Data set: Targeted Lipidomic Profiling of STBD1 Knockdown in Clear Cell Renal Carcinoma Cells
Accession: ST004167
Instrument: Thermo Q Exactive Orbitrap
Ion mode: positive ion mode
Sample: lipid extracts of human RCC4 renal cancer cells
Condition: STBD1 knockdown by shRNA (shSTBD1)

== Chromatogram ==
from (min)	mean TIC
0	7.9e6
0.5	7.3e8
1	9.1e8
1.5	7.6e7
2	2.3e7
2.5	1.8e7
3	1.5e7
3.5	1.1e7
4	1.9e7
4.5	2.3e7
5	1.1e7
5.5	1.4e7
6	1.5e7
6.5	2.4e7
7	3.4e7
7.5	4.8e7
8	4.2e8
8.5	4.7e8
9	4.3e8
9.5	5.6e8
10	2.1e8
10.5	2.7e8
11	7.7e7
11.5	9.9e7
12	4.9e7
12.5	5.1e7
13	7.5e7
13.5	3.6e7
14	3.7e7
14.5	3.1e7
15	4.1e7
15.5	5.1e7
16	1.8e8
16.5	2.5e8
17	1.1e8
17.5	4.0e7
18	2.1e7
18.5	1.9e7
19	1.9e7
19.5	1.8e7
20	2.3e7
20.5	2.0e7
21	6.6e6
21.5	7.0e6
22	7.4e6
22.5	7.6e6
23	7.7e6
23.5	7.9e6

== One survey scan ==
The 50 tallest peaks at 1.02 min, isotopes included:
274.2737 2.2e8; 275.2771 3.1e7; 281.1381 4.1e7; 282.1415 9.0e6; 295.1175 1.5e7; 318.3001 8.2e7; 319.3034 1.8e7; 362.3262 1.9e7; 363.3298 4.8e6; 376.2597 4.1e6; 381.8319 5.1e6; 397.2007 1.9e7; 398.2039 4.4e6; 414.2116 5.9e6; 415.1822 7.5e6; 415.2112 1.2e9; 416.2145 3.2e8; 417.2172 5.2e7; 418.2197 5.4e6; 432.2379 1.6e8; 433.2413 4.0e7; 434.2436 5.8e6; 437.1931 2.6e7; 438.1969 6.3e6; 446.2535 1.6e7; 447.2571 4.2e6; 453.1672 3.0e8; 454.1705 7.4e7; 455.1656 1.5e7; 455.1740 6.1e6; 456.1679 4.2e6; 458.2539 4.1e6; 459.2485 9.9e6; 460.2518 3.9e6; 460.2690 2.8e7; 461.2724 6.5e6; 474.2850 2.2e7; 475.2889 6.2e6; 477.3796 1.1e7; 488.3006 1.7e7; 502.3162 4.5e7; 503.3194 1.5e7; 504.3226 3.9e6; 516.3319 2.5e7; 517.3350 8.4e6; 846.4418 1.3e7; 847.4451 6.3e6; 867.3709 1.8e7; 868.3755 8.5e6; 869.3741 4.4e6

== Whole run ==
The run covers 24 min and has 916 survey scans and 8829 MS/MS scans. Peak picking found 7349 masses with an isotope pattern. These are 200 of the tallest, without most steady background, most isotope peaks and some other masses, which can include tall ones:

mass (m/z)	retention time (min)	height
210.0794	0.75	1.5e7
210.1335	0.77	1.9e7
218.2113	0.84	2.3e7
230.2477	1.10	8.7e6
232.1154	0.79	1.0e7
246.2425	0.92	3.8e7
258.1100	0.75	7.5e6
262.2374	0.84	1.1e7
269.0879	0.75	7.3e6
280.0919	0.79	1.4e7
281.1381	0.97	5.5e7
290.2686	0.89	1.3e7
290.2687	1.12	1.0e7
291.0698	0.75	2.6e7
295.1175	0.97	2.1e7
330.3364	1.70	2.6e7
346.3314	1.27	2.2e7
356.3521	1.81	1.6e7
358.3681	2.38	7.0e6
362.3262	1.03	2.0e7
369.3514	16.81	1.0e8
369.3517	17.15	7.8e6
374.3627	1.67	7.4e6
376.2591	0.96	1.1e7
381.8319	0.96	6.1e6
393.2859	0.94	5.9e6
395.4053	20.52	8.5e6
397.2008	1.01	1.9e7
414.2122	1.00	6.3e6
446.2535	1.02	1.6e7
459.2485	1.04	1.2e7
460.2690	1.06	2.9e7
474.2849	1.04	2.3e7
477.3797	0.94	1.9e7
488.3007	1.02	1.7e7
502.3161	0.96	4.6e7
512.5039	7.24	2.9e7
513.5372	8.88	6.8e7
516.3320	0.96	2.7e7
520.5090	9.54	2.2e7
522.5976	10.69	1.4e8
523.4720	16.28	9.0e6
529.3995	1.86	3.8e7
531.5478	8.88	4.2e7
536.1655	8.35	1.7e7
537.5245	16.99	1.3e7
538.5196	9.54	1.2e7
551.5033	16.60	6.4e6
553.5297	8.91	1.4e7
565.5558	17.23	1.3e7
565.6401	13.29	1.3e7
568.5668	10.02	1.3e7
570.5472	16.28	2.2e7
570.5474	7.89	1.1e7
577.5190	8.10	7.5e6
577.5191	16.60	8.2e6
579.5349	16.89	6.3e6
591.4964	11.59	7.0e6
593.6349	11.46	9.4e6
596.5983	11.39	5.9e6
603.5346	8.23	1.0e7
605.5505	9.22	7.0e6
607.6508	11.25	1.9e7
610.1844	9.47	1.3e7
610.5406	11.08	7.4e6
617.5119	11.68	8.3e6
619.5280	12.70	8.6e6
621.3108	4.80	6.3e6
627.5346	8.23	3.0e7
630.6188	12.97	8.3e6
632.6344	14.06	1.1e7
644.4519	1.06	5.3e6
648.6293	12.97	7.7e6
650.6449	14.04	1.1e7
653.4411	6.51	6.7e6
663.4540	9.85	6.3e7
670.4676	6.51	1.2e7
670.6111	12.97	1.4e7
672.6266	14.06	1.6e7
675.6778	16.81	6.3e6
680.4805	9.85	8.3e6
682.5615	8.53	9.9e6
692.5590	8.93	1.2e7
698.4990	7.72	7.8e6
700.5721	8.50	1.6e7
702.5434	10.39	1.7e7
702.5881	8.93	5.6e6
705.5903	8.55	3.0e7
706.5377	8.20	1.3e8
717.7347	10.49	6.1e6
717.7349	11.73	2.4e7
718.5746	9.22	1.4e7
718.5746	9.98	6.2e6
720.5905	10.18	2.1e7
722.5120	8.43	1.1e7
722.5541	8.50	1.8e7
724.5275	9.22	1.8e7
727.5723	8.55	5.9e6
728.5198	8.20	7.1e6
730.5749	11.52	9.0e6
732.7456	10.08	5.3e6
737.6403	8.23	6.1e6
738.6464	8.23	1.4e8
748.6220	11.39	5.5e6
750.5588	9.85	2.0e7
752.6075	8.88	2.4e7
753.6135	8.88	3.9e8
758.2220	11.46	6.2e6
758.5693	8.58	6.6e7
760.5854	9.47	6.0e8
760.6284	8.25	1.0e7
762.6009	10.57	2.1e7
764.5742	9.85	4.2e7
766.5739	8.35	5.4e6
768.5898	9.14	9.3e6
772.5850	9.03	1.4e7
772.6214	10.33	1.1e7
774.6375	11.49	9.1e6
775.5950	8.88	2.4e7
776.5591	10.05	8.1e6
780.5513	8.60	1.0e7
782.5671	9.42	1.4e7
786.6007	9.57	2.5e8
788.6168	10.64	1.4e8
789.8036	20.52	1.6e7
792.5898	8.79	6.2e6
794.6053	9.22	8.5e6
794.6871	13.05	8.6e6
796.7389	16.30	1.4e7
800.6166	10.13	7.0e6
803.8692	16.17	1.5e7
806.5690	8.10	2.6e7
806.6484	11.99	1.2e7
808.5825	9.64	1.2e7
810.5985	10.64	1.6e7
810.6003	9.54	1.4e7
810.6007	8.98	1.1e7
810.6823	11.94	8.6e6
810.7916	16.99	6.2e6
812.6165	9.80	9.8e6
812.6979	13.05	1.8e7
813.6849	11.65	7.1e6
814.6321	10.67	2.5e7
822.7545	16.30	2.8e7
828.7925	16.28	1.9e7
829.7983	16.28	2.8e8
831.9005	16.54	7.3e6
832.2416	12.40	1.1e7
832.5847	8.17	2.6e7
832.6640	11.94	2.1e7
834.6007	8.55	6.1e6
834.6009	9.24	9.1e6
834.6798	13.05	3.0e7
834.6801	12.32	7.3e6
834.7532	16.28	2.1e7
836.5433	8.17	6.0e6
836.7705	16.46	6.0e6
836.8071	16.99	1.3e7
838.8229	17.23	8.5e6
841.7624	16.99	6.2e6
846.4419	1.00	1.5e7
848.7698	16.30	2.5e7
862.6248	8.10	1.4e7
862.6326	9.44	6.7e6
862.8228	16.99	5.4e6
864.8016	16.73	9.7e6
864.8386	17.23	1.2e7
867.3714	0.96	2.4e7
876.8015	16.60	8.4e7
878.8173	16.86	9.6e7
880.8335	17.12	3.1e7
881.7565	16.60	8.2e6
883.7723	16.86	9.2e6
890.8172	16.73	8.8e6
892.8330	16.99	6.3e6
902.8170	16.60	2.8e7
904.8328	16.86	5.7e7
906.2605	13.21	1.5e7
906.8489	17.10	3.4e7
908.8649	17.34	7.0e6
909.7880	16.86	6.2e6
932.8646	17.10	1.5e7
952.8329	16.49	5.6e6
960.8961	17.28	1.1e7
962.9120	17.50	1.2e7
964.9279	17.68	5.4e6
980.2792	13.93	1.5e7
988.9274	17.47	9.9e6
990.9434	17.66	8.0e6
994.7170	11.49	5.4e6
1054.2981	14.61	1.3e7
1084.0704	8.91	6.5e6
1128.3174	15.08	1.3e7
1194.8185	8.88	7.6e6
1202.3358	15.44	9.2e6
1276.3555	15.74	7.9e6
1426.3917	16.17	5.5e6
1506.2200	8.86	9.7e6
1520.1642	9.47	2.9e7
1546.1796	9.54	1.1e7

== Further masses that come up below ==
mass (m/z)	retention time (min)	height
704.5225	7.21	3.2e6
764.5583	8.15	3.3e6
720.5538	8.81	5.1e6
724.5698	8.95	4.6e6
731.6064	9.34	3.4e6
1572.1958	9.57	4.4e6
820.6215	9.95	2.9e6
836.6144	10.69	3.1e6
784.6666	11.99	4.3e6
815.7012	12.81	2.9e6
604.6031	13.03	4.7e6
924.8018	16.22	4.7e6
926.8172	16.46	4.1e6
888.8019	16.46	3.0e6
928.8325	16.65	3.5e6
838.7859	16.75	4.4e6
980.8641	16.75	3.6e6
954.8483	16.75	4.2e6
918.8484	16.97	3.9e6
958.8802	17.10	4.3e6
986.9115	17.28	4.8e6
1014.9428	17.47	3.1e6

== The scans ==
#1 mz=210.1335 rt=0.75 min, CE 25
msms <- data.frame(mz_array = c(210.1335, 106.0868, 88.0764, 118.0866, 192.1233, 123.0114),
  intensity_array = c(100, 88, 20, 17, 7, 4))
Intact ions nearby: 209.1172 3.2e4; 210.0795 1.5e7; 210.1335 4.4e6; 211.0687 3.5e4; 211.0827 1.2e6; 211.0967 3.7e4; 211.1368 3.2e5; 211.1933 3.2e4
[M+H]+ of C8H19NO5; best candidate, uncertain: bis-tris, OCCN(CCO)C(CO)(CO)CO. Confidence 0.66. The spectrum may be mixed.
Ranked candidates for C8H19NO5 [M+H]+:
bis-tris, OCCN(CCO)C(CO)(CO)CO 66%
other 34%
Peaks:
88.0764 = C4H10NO+ loss of C4H10O4
106.0868 = C4H12NO2+ loss of C4H8O3
118.0866 = C5H12NO2+ loss of C3H8O3
192.1233 = C8H18NO4+ loss of H2O
210.1335 = precursor

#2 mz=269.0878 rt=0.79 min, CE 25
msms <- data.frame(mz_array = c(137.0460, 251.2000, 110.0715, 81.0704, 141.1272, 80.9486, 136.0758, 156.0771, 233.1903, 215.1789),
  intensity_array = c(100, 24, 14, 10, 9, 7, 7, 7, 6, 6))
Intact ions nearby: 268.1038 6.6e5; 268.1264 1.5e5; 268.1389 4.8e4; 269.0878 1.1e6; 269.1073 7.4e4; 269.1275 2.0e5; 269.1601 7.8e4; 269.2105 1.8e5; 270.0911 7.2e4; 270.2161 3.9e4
Tentatively Inosine, O=c1nc[nH]c2c1ncn2C1OC(CO)C(O)C1O or a related isomer (C10H12N4O5, [M+H]+). This scan alone may not settle the call. Confidence 0.59.
Ranked candidates for C10H12N4O5 [M+H]+:
Inosine, O=c1nc[nH]c2c1ncn2C1OC(CO)C(O)C1O 47%
Allopurinol riboside, OCC1OC(n2ncc3c(O)ncnc32)C(O)C1O 17%
other 36%
Peaks:
81.0704 = C6H9+ loss of C4H4N4O5
110.0715 = C5H8N3+ loss of C5H5NO5
136.0758 = C8H10NO+ loss of C2H3N3O4
137.0460 = C5H5N4O+ loss of C5H8O4
156.0771 = C6H10N3O2+ loss of C4H3NO3

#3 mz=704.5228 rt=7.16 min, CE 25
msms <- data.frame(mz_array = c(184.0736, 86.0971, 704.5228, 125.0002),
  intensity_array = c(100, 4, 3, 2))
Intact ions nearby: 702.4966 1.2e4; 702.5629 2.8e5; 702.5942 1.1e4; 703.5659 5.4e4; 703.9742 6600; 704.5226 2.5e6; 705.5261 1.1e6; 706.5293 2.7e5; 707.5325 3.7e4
Lipid PC 30:1 (C38H74NO8P, [M+H]+); chains and positions are not fixed. Confidence 0.99.
Peaks:
184.0736 = C5H15NO4P+
704.5228 = precursor

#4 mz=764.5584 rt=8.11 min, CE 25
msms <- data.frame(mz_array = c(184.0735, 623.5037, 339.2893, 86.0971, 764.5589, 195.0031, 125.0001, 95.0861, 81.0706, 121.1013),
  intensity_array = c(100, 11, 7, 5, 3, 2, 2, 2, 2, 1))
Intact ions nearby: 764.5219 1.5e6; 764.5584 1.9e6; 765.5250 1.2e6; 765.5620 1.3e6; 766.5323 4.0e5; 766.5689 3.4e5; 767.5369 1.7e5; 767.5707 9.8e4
[M+H]+ of PC O-36:6, C44H78NO7P (rule-based lipid annotation).
Peaks:
86.0971 = C5H12N+
184.0735 = C5H15NO4P+
623.5037 = C34H72O7P+ loss of C10H7N
764.5589 = precursor

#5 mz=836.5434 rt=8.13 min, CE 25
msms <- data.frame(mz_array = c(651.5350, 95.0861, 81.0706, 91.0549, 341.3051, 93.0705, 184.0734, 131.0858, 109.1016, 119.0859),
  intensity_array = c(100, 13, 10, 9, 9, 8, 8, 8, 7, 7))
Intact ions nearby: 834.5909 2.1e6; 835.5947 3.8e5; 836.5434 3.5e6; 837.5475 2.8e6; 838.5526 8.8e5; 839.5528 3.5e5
PS 40:6, C46H78NO10P, [M+H]+; phosphatidylserine by its class-specific fragments.
Peaks:
81.0706 = C6H9+
91.0549 = C7H7+
93.0705 = C7H9+
95.0861 = C7H11+
109.1016 = C8H13+
119.0859 = C9H11+
131.0858 = C10H11+

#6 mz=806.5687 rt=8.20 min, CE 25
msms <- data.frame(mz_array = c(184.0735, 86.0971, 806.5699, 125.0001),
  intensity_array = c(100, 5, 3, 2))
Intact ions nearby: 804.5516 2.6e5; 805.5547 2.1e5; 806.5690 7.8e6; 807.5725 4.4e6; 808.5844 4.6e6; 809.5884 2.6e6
Lipid PC 38:6 (C46H80NO8P, [M+H]+); chains and positions are not fixed. Confidence 0.97.
Peaks:
86.0971 = C5H12N+
184.0735 = C5H15NO4P+
806.5699 = precursor

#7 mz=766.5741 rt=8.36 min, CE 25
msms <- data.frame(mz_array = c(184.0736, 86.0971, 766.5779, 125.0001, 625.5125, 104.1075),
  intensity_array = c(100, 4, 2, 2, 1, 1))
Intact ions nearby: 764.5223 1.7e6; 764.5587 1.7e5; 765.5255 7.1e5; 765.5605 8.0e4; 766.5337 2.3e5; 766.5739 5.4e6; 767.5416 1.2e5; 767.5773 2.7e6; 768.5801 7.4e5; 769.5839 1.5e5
Lipid: PC O-36:5 (C44H80NO7P, [M+H]+).
Peaks:
86.0971 = C5H12N+
184.0736 = C5H15NO4P+
766.5779 = precursor

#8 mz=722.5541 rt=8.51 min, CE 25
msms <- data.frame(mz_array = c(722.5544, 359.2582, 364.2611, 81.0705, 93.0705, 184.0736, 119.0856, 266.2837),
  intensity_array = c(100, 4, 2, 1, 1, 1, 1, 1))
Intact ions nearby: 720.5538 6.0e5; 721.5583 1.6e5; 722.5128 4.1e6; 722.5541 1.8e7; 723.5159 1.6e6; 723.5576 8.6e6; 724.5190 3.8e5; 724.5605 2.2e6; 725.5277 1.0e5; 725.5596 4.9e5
Likely the lipid HexCer 34:1;O2 (C40H77NO8, [M+Na]+). This ion alone may not settle the call. Confidence 0.77.
Peaks:
81.0705 = C6H9+
93.0705 = C7H9+
119.0856 = C9H11+
359.2582 = C21H36NaO3+
722.5544 = precursor

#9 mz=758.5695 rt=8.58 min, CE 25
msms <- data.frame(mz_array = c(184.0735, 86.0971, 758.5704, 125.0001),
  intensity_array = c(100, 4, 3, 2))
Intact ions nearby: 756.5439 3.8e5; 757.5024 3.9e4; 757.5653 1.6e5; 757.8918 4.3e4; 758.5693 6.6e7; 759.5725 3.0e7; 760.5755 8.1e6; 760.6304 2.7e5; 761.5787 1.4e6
Lipid PC 34:2 (C42H80NO8P, [M+H]+); chains and positions are not fixed. Confidence 0.99.
Peaks:
86.0971 = C5H12N+
184.0735 = C5H15NO4P+
758.5704 = precursor

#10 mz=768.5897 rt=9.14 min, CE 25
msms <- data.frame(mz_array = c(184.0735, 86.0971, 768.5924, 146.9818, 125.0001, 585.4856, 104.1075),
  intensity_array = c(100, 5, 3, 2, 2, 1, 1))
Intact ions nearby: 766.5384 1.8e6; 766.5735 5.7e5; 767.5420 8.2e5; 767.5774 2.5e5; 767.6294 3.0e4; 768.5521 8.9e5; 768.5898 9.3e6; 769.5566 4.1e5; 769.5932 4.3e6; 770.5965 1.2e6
ether phosphatidylcholine; PC O-36:4; C44H82NO7P; [M+H]+.
Peaks:
86.0971 = C5H12N+
184.0735 = C5H15NO4P+
768.5924 = precursor

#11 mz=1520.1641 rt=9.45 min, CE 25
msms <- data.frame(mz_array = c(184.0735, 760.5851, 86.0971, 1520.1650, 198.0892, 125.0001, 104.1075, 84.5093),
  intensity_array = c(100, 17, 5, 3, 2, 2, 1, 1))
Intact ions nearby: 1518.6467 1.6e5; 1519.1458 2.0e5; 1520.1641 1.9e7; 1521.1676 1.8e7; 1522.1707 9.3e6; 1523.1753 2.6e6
Likely the lipid PC 34:1 (C42H82NO8P, [2M+H]+). This ion alone may not settle the call. Confidence 0.87.
Peaks:
86.0971 = C5H12N+
184.0735 = C5H15NO4P+
1520.1650 = precursor

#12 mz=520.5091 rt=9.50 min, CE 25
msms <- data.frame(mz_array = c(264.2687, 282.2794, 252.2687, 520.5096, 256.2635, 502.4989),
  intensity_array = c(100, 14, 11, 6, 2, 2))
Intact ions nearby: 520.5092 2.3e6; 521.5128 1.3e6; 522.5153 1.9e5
[M+H-H2O]+ of Cer 18:1;O2/16:0, C34H67NO3 (rule-based lipid annotation).

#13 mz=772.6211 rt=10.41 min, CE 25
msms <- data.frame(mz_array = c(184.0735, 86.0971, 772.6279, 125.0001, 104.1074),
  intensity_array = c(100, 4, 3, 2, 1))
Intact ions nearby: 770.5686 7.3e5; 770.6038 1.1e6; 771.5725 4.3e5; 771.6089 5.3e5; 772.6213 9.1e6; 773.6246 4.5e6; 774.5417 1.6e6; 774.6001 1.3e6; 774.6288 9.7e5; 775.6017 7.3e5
Lipid PC O-36:2 (C44H86NO7P, [M+H]+); chains and positions are not fixed. Confidence 0.97.
Peaks:
184.0735 = C5H15NO4P+
772.6279 = precursor

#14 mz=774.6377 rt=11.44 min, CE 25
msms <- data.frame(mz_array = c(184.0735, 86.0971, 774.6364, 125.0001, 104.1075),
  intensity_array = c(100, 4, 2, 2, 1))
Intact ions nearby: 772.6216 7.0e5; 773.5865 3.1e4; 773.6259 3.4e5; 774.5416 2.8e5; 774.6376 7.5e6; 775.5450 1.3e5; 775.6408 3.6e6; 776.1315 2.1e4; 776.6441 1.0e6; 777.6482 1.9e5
Lipid PC O-36:1 (C44H88NO7P, [M+H]+); chains and positions are not fixed. Confidence 0.99.
Peaks:
86.0971 = C5H12N+
184.0735 = C5H15NO4P+
774.6364 = precursor

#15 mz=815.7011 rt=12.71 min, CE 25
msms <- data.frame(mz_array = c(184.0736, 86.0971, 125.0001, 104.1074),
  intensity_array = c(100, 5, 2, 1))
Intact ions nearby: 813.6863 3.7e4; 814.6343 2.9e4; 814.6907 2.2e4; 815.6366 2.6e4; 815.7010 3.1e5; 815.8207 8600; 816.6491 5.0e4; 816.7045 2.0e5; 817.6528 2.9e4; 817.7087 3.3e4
Lipid SM 42:1;O2 (C47H95N2O6P, [M+H]+); chains and positions are not fixed. Confidence 0.92.
Peaks:
86.0971 = C5H12N+
184.0736 = C5H15NO4P+

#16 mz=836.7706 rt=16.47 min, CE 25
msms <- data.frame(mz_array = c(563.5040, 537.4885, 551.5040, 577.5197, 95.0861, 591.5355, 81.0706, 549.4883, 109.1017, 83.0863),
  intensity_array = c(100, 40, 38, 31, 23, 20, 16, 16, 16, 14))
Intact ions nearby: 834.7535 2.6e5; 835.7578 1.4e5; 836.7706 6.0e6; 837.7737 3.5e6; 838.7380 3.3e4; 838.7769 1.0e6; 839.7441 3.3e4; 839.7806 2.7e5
Level 3: TG 49:1 | C52H98O6 | [M+NH4]+.
Peaks:
81.0706 = C6H9+
83.0863 = C6H11+
95.0861 = C7H11+
109.1017 = C8H13+

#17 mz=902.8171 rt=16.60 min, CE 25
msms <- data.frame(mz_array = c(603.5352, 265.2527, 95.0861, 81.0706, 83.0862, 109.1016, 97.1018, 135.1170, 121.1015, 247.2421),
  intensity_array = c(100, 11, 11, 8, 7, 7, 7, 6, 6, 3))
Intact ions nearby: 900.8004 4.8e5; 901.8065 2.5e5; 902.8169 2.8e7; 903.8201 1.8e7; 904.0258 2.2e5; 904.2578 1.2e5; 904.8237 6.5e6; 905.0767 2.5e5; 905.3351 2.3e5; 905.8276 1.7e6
[M+NH4]+ of TG 54:3, C57H104O6 (rule-based lipid annotation).
Peaks:
81.0706 = C6H9+
83.0862 = C6H11+
95.0861 = C7H11+
97.1018 = C7H13+
109.1016 = C8H13+
121.1015 = C9H13+
135.1170 = C10H15+

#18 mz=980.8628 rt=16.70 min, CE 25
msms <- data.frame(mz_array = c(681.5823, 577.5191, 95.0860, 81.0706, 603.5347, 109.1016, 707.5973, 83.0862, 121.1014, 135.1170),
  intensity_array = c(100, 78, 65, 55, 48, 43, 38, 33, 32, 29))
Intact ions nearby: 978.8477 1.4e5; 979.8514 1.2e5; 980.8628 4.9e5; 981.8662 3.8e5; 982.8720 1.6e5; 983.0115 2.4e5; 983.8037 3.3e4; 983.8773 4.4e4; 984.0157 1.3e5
Lipid: TG 60:6 (C63H110O6, [M+NH4]+).
Peaks:
81.0706 = C6H9+
83.0862 = C6H11+
95.0860 = C7H11+
109.1016 = C8H13+
121.1014 = C9H13+
135.1170 = C10H15+

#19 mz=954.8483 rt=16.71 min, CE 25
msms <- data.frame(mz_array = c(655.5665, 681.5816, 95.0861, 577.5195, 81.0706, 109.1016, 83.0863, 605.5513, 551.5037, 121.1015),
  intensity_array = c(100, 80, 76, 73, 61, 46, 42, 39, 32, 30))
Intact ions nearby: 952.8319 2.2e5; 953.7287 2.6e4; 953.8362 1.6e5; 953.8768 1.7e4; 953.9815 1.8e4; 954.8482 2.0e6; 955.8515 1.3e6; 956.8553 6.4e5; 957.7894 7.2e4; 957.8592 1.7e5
[M+NH4]+ of TG 58:5, C61H108O6 (rule-based lipid annotation).
Peaks:
81.0706 = C6H9+
83.0863 = C6H11+
95.0861 = C7H11+
109.1016 = C8H13+
121.1015 = C9H13+

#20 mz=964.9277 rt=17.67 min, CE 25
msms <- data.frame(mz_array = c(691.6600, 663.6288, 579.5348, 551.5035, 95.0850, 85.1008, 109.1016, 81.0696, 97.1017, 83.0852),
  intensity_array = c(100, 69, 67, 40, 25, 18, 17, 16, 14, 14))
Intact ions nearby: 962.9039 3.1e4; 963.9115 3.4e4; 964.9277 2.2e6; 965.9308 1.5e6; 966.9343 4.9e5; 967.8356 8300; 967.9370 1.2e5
Lipid: TG 58:0 (C61H118O6, [M+NH4]+).
Peaks:
81.0696 = C6H9+
83.0852 = C6H11+
85.1008 = C6H13+
97.1017 = C7H13+
109.1016 = C8H13+

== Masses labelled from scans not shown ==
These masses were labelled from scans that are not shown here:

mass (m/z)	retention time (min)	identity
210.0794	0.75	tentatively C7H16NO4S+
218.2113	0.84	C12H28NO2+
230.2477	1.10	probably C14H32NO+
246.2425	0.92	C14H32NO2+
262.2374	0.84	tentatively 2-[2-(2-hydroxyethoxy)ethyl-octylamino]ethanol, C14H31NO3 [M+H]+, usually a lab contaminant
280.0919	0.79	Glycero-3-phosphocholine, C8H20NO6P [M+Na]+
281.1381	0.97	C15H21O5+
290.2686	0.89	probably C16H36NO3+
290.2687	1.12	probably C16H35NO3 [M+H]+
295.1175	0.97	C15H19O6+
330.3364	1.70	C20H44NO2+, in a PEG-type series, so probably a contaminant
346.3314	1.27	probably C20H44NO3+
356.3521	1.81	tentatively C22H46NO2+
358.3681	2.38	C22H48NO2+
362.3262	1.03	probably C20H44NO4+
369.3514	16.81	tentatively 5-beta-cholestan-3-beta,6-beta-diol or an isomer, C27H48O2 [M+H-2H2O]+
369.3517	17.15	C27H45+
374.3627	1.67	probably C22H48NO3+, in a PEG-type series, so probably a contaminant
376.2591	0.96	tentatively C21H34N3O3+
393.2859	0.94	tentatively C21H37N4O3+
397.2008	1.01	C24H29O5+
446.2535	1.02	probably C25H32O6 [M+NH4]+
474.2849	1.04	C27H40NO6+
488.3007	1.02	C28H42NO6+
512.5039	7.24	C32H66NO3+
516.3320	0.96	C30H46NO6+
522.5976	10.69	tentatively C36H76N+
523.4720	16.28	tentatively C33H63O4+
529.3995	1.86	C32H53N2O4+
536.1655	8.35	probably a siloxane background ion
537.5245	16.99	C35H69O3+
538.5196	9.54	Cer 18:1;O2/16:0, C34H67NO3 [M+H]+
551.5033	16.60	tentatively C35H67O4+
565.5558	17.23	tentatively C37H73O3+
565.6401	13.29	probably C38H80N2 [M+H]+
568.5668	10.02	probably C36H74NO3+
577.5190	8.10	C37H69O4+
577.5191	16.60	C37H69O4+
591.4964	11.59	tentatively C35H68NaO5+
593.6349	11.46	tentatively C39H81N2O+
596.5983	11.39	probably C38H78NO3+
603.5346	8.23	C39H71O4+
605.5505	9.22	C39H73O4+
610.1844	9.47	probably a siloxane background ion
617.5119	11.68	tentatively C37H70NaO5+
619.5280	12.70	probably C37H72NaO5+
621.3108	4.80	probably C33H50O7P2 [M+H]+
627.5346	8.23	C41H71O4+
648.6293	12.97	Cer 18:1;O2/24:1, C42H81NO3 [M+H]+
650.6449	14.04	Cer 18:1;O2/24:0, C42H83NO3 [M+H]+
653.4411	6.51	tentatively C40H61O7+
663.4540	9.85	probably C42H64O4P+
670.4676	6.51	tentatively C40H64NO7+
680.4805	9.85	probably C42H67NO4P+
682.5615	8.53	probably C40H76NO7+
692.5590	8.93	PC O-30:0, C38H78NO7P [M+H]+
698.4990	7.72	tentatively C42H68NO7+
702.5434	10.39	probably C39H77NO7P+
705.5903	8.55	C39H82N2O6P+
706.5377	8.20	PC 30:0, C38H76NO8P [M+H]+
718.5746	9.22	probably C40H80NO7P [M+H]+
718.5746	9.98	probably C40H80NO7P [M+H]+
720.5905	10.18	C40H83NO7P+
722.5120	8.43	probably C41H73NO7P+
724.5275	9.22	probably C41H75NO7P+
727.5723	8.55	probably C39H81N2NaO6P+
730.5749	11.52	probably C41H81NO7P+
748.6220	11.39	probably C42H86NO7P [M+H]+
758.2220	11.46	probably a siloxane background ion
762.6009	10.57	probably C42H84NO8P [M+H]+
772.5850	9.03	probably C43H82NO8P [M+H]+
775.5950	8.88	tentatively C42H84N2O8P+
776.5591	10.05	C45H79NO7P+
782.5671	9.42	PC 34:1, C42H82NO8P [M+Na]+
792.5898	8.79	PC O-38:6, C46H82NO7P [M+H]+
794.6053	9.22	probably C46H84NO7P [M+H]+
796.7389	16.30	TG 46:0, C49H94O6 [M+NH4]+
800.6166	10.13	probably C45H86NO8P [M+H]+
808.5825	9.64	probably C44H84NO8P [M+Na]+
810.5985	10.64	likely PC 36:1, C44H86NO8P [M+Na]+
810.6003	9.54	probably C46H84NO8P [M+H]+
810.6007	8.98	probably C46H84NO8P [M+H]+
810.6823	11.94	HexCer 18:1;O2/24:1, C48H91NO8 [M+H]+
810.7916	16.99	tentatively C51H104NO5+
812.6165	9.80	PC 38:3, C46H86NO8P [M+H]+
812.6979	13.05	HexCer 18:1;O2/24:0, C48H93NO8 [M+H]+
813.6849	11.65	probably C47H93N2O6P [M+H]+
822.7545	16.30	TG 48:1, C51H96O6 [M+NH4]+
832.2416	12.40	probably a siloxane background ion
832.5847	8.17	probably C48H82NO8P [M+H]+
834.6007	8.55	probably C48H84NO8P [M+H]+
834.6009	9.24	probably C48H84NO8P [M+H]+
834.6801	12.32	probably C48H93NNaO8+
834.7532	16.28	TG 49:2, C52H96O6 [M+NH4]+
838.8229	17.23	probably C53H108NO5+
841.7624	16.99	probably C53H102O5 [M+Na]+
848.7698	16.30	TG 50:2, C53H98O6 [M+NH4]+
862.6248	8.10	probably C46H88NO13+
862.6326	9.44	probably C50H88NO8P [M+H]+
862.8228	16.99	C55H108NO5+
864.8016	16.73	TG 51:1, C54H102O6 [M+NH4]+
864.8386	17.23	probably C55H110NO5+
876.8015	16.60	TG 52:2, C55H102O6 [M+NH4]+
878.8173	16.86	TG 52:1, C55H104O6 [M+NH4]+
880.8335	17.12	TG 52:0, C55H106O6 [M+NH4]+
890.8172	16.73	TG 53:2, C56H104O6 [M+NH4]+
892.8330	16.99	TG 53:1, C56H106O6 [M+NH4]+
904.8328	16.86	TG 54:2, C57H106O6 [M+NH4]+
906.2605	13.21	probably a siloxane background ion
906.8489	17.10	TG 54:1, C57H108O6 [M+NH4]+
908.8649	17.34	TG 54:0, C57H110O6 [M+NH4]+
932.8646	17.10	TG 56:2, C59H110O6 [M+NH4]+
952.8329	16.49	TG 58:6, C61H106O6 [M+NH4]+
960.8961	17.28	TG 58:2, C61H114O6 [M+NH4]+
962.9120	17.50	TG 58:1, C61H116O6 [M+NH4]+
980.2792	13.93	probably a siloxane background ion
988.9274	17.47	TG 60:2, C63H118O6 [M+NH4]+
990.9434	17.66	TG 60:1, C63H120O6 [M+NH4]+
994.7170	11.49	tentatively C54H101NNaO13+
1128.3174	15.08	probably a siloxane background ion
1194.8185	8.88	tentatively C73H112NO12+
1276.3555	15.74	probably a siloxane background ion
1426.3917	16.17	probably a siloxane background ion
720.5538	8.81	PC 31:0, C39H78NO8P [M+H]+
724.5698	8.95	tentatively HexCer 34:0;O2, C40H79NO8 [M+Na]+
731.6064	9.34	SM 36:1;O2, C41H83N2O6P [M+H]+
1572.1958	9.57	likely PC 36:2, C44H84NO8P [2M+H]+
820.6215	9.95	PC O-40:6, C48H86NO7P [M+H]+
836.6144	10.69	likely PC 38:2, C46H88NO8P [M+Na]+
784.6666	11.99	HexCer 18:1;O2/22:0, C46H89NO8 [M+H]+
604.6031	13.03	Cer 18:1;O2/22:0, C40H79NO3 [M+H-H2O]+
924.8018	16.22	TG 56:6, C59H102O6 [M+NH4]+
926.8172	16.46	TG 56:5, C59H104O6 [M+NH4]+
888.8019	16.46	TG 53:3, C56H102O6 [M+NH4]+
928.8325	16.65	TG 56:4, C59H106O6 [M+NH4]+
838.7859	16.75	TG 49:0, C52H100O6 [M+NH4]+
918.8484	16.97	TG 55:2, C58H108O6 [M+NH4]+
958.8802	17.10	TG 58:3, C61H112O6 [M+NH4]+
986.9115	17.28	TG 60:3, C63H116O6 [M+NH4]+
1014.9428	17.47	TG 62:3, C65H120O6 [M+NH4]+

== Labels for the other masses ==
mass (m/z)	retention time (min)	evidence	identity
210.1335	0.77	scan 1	tentatively bis-tris, C8H19NO5 [M+H]+ (the spectrum may be mixed), usually a lab contaminant
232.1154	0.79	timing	probably [M+Na]+ of the molecule that gives 210.1335 (tentatively bis-tris), usually a lab contaminant
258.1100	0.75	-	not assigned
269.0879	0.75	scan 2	tentatively Inosine or an isomer, C10H12N4O5 [M+H]+
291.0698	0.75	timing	probably [M+Na]+ of the molecule that gives 269.0879 (tentatively Inosine or an isomer)
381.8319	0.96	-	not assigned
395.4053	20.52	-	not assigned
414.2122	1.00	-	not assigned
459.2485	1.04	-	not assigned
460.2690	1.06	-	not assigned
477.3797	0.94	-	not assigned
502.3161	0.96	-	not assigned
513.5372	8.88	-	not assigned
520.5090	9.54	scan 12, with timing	probably [M+H-H2O]+ of the molecule that gives 538.5196 (Cer 18:1;O2/16:0)
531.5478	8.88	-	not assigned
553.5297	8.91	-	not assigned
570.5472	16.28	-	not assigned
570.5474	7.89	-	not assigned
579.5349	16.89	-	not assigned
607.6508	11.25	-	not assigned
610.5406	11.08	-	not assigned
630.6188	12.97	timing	probably [M+H-H2O]+ of the molecule that gives 648.6293 (Cer 18:1;O2/24:1)
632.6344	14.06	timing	probably [M+H-H2O]+ of the molecule that gives 650.6449 (Cer 18:1;O2/24:0)
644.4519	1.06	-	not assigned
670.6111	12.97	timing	probably [M+Na]+ of the molecule that gives 648.6293 (Cer 18:1;O2/24:1)
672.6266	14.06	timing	probably [M+Na]+ of the molecule that gives 650.6449 (Cer 18:1;O2/24:0)
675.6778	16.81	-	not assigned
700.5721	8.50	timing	probably [M+H]+ of the molecule that gives 722.5541 (likely HexCer 34:1;O2)
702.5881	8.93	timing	probably [M+H]+ of the molecule that gives 724.5698 (tentatively HexCer 34:0;O2)
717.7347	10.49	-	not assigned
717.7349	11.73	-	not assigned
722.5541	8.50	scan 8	likely HexCer 34:1;O2, C40H77NO8 [M+Na]+
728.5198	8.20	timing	probably [M+Na]+ of the molecule that gives 706.5377 (PC 30:0)
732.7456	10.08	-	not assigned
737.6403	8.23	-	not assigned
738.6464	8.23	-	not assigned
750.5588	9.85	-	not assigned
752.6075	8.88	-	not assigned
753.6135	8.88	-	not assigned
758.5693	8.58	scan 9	PC 34:2, C42H80NO8P [M+H]+
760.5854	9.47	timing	probably [M+H]+ of the molecule that gives 782.5671 (PC 34:1)
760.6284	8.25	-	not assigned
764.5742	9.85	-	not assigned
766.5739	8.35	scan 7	PC O-36:5, C44H80NO7P [M+H]+
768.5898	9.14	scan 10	PC O-36:4, C44H82NO7P [M+H]+
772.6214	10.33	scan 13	PC O-36:2, C44H86NO7P [M+H]+
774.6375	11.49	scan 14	PC O-36:1, C44H88NO7P [M+H]+
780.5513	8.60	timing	probably [M+Na]+ of the molecule that gives 758.5693 (PC 34:2)
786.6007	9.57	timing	probably [M+H]+ of the molecule that gives 1572.1958 (likely PC 36:2)
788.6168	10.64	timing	probably [M+H]+ of the molecule that gives 810.5985 (likely PC 36:1)
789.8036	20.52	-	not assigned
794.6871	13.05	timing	probably [M+H-H2O]+ of the molecule that gives 812.6979 (HexCer 18:1;O2/24:0)
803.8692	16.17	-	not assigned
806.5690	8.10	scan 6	PC 38:6, C46H80NO8P [M+H]+
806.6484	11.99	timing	probably [M+Na]+ of the molecule that gives 784.6666 (HexCer 18:1;O2/22:0)
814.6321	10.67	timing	probably [M+H]+ of the molecule that gives 836.6144 (likely PC 38:2)
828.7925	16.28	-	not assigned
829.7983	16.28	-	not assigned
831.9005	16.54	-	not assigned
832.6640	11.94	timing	probably [M+Na]+ of the molecule that gives 810.6823 (HexCer 18:1;O2/24:1)
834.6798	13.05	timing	probably [M+Na]+ of the molecule that gives 812.6979 (HexCer 18:1;O2/24:0)
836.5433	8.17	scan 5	PS 40:6, C46H78NO10P [M+H]+
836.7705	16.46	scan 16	TG 49:1, C52H98O6 [M+NH4]+
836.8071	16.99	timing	probably [M+NH4]+ of the molecule that gives 841.7624 (C53H102O5)
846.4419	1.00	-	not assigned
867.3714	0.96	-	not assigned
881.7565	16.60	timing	probably [M+Na]+ of the molecule that gives 876.8015 (TG 52:2)
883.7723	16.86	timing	probably [M+Na]+ of the molecule that gives 878.8173 (TG 52:1)
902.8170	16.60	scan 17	TG 54:3, C57H104O6 [M+NH4]+
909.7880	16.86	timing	probably [M+Na]+ of the molecule that gives 904.8328 (TG 54:2)
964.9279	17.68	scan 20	TG 58:0, C61H118O6 [M+NH4]+
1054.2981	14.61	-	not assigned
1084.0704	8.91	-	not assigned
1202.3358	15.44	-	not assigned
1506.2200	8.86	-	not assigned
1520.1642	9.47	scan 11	likely PC 34:1, C42H82NO8P [2M+H]+
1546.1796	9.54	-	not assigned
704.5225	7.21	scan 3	PC 30:1, C38H74NO8P [M+H]+
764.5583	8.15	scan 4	PC O-36:6, C44H78NO7P [M+H]+
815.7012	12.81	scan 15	SM 42:1;O2, C47H95N2O6P [M+H]+
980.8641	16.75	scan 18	TG 60:6, C63H110O6 [M+NH4]+
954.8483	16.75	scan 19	TG 58:5, C61H108O6 [M+NH4]+

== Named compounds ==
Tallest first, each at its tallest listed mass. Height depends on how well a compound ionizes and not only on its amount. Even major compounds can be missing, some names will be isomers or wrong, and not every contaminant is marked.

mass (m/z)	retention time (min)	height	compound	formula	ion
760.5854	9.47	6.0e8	PC 34:1	C42H82NO8P	probably [M+H]+
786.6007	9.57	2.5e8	likely PC 36:2	C44H84NO8P	probably [M+H]+
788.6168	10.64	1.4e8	likely PC 36:1	C44H86NO8P	probably [M+H]+
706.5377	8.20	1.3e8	PC 30:0	C38H76NO8P	[M+H]+
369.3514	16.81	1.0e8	tentatively 5-beta-cholestan-3-beta,6-beta-diol or an isomer	C27H48O2	[M+H-2H2O]+
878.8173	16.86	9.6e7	TG 52:1	C55H104O6	[M+NH4]+
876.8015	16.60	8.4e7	TG 52:2	C55H102O6	[M+NH4]+
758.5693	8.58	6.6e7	PC 34:2	C42H80NO8P	[M+H]+
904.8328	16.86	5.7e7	TG 54:2	C57H106O6	[M+NH4]+
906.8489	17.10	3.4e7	TG 54:1	C57H108O6	[M+NH4]+
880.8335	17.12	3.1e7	TG 52:0	C55H106O6	[M+NH4]+
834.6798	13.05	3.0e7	HexCer 18:1;O2/24:0	C48H93NO8	probably [M+Na]+
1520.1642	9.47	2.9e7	likely PC 34:1	C42H82NO8P	[2M+H]+
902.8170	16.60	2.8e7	TG 54:3	C57H104O6	[M+NH4]+
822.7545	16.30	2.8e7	TG 48:1	C51H96O6	[M+NH4]+
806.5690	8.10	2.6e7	PC 38:6	C46H80NO8P	[M+H]+
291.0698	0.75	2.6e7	tentatively Inosine or an isomer	C10H12N4O5	probably [M+Na]+
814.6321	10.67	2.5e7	likely PC 38:2	C46H88NO8P	probably [M+H]+
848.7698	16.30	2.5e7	TG 50:2	C53H98O6	[M+NH4]+
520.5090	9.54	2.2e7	Cer 18:1;O2/16:0	C34H67NO3	probably [M+H-H2O]+
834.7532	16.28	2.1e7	TG 49:2	C52H96O6	[M+NH4]+
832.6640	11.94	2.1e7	HexCer 18:1;O2/24:1	C48H91NO8	probably [M+Na]+
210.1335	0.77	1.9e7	tentatively bis-tris (the spectrum may be mixed), usually a lab contaminant	C8H19NO5	[M+H]+
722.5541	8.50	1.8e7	likely HexCer 34:1;O2	C40H77NO8	[M+Na]+
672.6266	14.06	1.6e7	Cer 18:1;O2/24:0	C42H83NO3	probably [M+Na]+
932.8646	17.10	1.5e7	TG 56:2	C59H110O6	[M+NH4]+
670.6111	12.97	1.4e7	Cer 18:1;O2/24:1	C42H81NO3	probably [M+Na]+
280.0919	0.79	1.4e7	Glycero-3-phosphocholine	C8H20NO6P	[M+Na]+
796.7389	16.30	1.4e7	TG 46:0	C49H94O6	[M+NH4]+
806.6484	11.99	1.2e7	HexCer 18:1;O2/22:0	C46H89NO8	probably [M+Na]+
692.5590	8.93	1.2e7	PC O-30:0	C38H78NO7P	[M+H]+
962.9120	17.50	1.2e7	TG 58:1	C61H116O6	[M+NH4]+
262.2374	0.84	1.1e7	tentatively 2-[2-(2-hydroxyethoxy)ethyl-octylamino]ethanol, usually a lab contaminant	C14H31NO3	[M+H]+
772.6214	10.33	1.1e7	PC O-36:2	C44H86NO7P	[M+H]+
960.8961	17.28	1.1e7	TG 58:2	C61H114O6	[M+NH4]+
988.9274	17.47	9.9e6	TG 60:2	C63H118O6	[M+NH4]+
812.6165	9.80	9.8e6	PC 38:3	C46H86NO8P	[M+H]+
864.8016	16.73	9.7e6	TG 51:1	C54H102O6	[M+NH4]+
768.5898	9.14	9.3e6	PC O-36:4	C44H82NO7P	[M+H]+
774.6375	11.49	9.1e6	PC O-36:1	C44H88NO7P	[M+H]+
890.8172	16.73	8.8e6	TG 53:2	C56H104O6	[M+NH4]+
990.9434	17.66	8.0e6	TG 60:1	C63H120O6	[M+NH4]+
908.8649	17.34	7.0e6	TG 54:0	C57H110O6	[M+NH4]+
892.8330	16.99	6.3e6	TG 53:1	C56H106O6	[M+NH4]+
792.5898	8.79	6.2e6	PC O-38:6	C46H82NO7P	[M+H]+
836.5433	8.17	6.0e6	PS 40:6	C46H78NO10P	[M+H]+
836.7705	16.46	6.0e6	TG 49:1	C52H98O6	[M+NH4]+
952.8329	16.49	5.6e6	TG 58:6	C61H106O6	[M+NH4]+
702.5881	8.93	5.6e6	tentatively HexCer 34:0;O2	C40H79NO8	probably [M+H]+
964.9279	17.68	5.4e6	TG 58:0	C61H118O6	[M+NH4]+
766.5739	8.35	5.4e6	PC O-36:5	C44H80NO7P	[M+H]+
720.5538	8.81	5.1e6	PC 31:0	C39H78NO8P	[M+H]+
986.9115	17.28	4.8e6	TG 60:3	C63H116O6	[M+NH4]+
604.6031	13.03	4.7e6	Cer 18:1;O2/22:0	C40H79NO3	[M+H-H2O]+
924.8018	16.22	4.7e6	TG 56:6	C59H102O6	[M+NH4]+
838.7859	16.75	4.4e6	TG 49:0	C52H100O6	[M+NH4]+
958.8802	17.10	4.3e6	TG 58:3	C61H112O6	[M+NH4]+
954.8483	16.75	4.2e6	TG 58:5	C61H108O6	[M+NH4]+
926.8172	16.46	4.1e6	TG 56:5	C59H104O6	[M+NH4]+
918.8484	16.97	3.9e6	TG 55:2	C58H108O6	[M+NH4]+
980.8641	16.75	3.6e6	TG 60:6	C63H110O6	[M+NH4]+
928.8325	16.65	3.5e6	TG 56:4	C59H106O6	[M+NH4]+
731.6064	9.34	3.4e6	SM 36:1;O2	C41H83N2O6P	[M+H]+
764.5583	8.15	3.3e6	PC O-36:6	C44H78NO7P	[M+H]+
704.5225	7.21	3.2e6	PC 30:1	C38H74NO8P	[M+H]+
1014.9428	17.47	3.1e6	TG 62:3	C65H120O6	[M+NH4]+
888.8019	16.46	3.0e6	TG 53:3	C56H102O6	[M+NH4]+
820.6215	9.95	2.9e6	PC O-40:6	C48H86NO7P	[M+H]+
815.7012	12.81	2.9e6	SM 42:1;O2	C47H95N2O6P	[M+H]+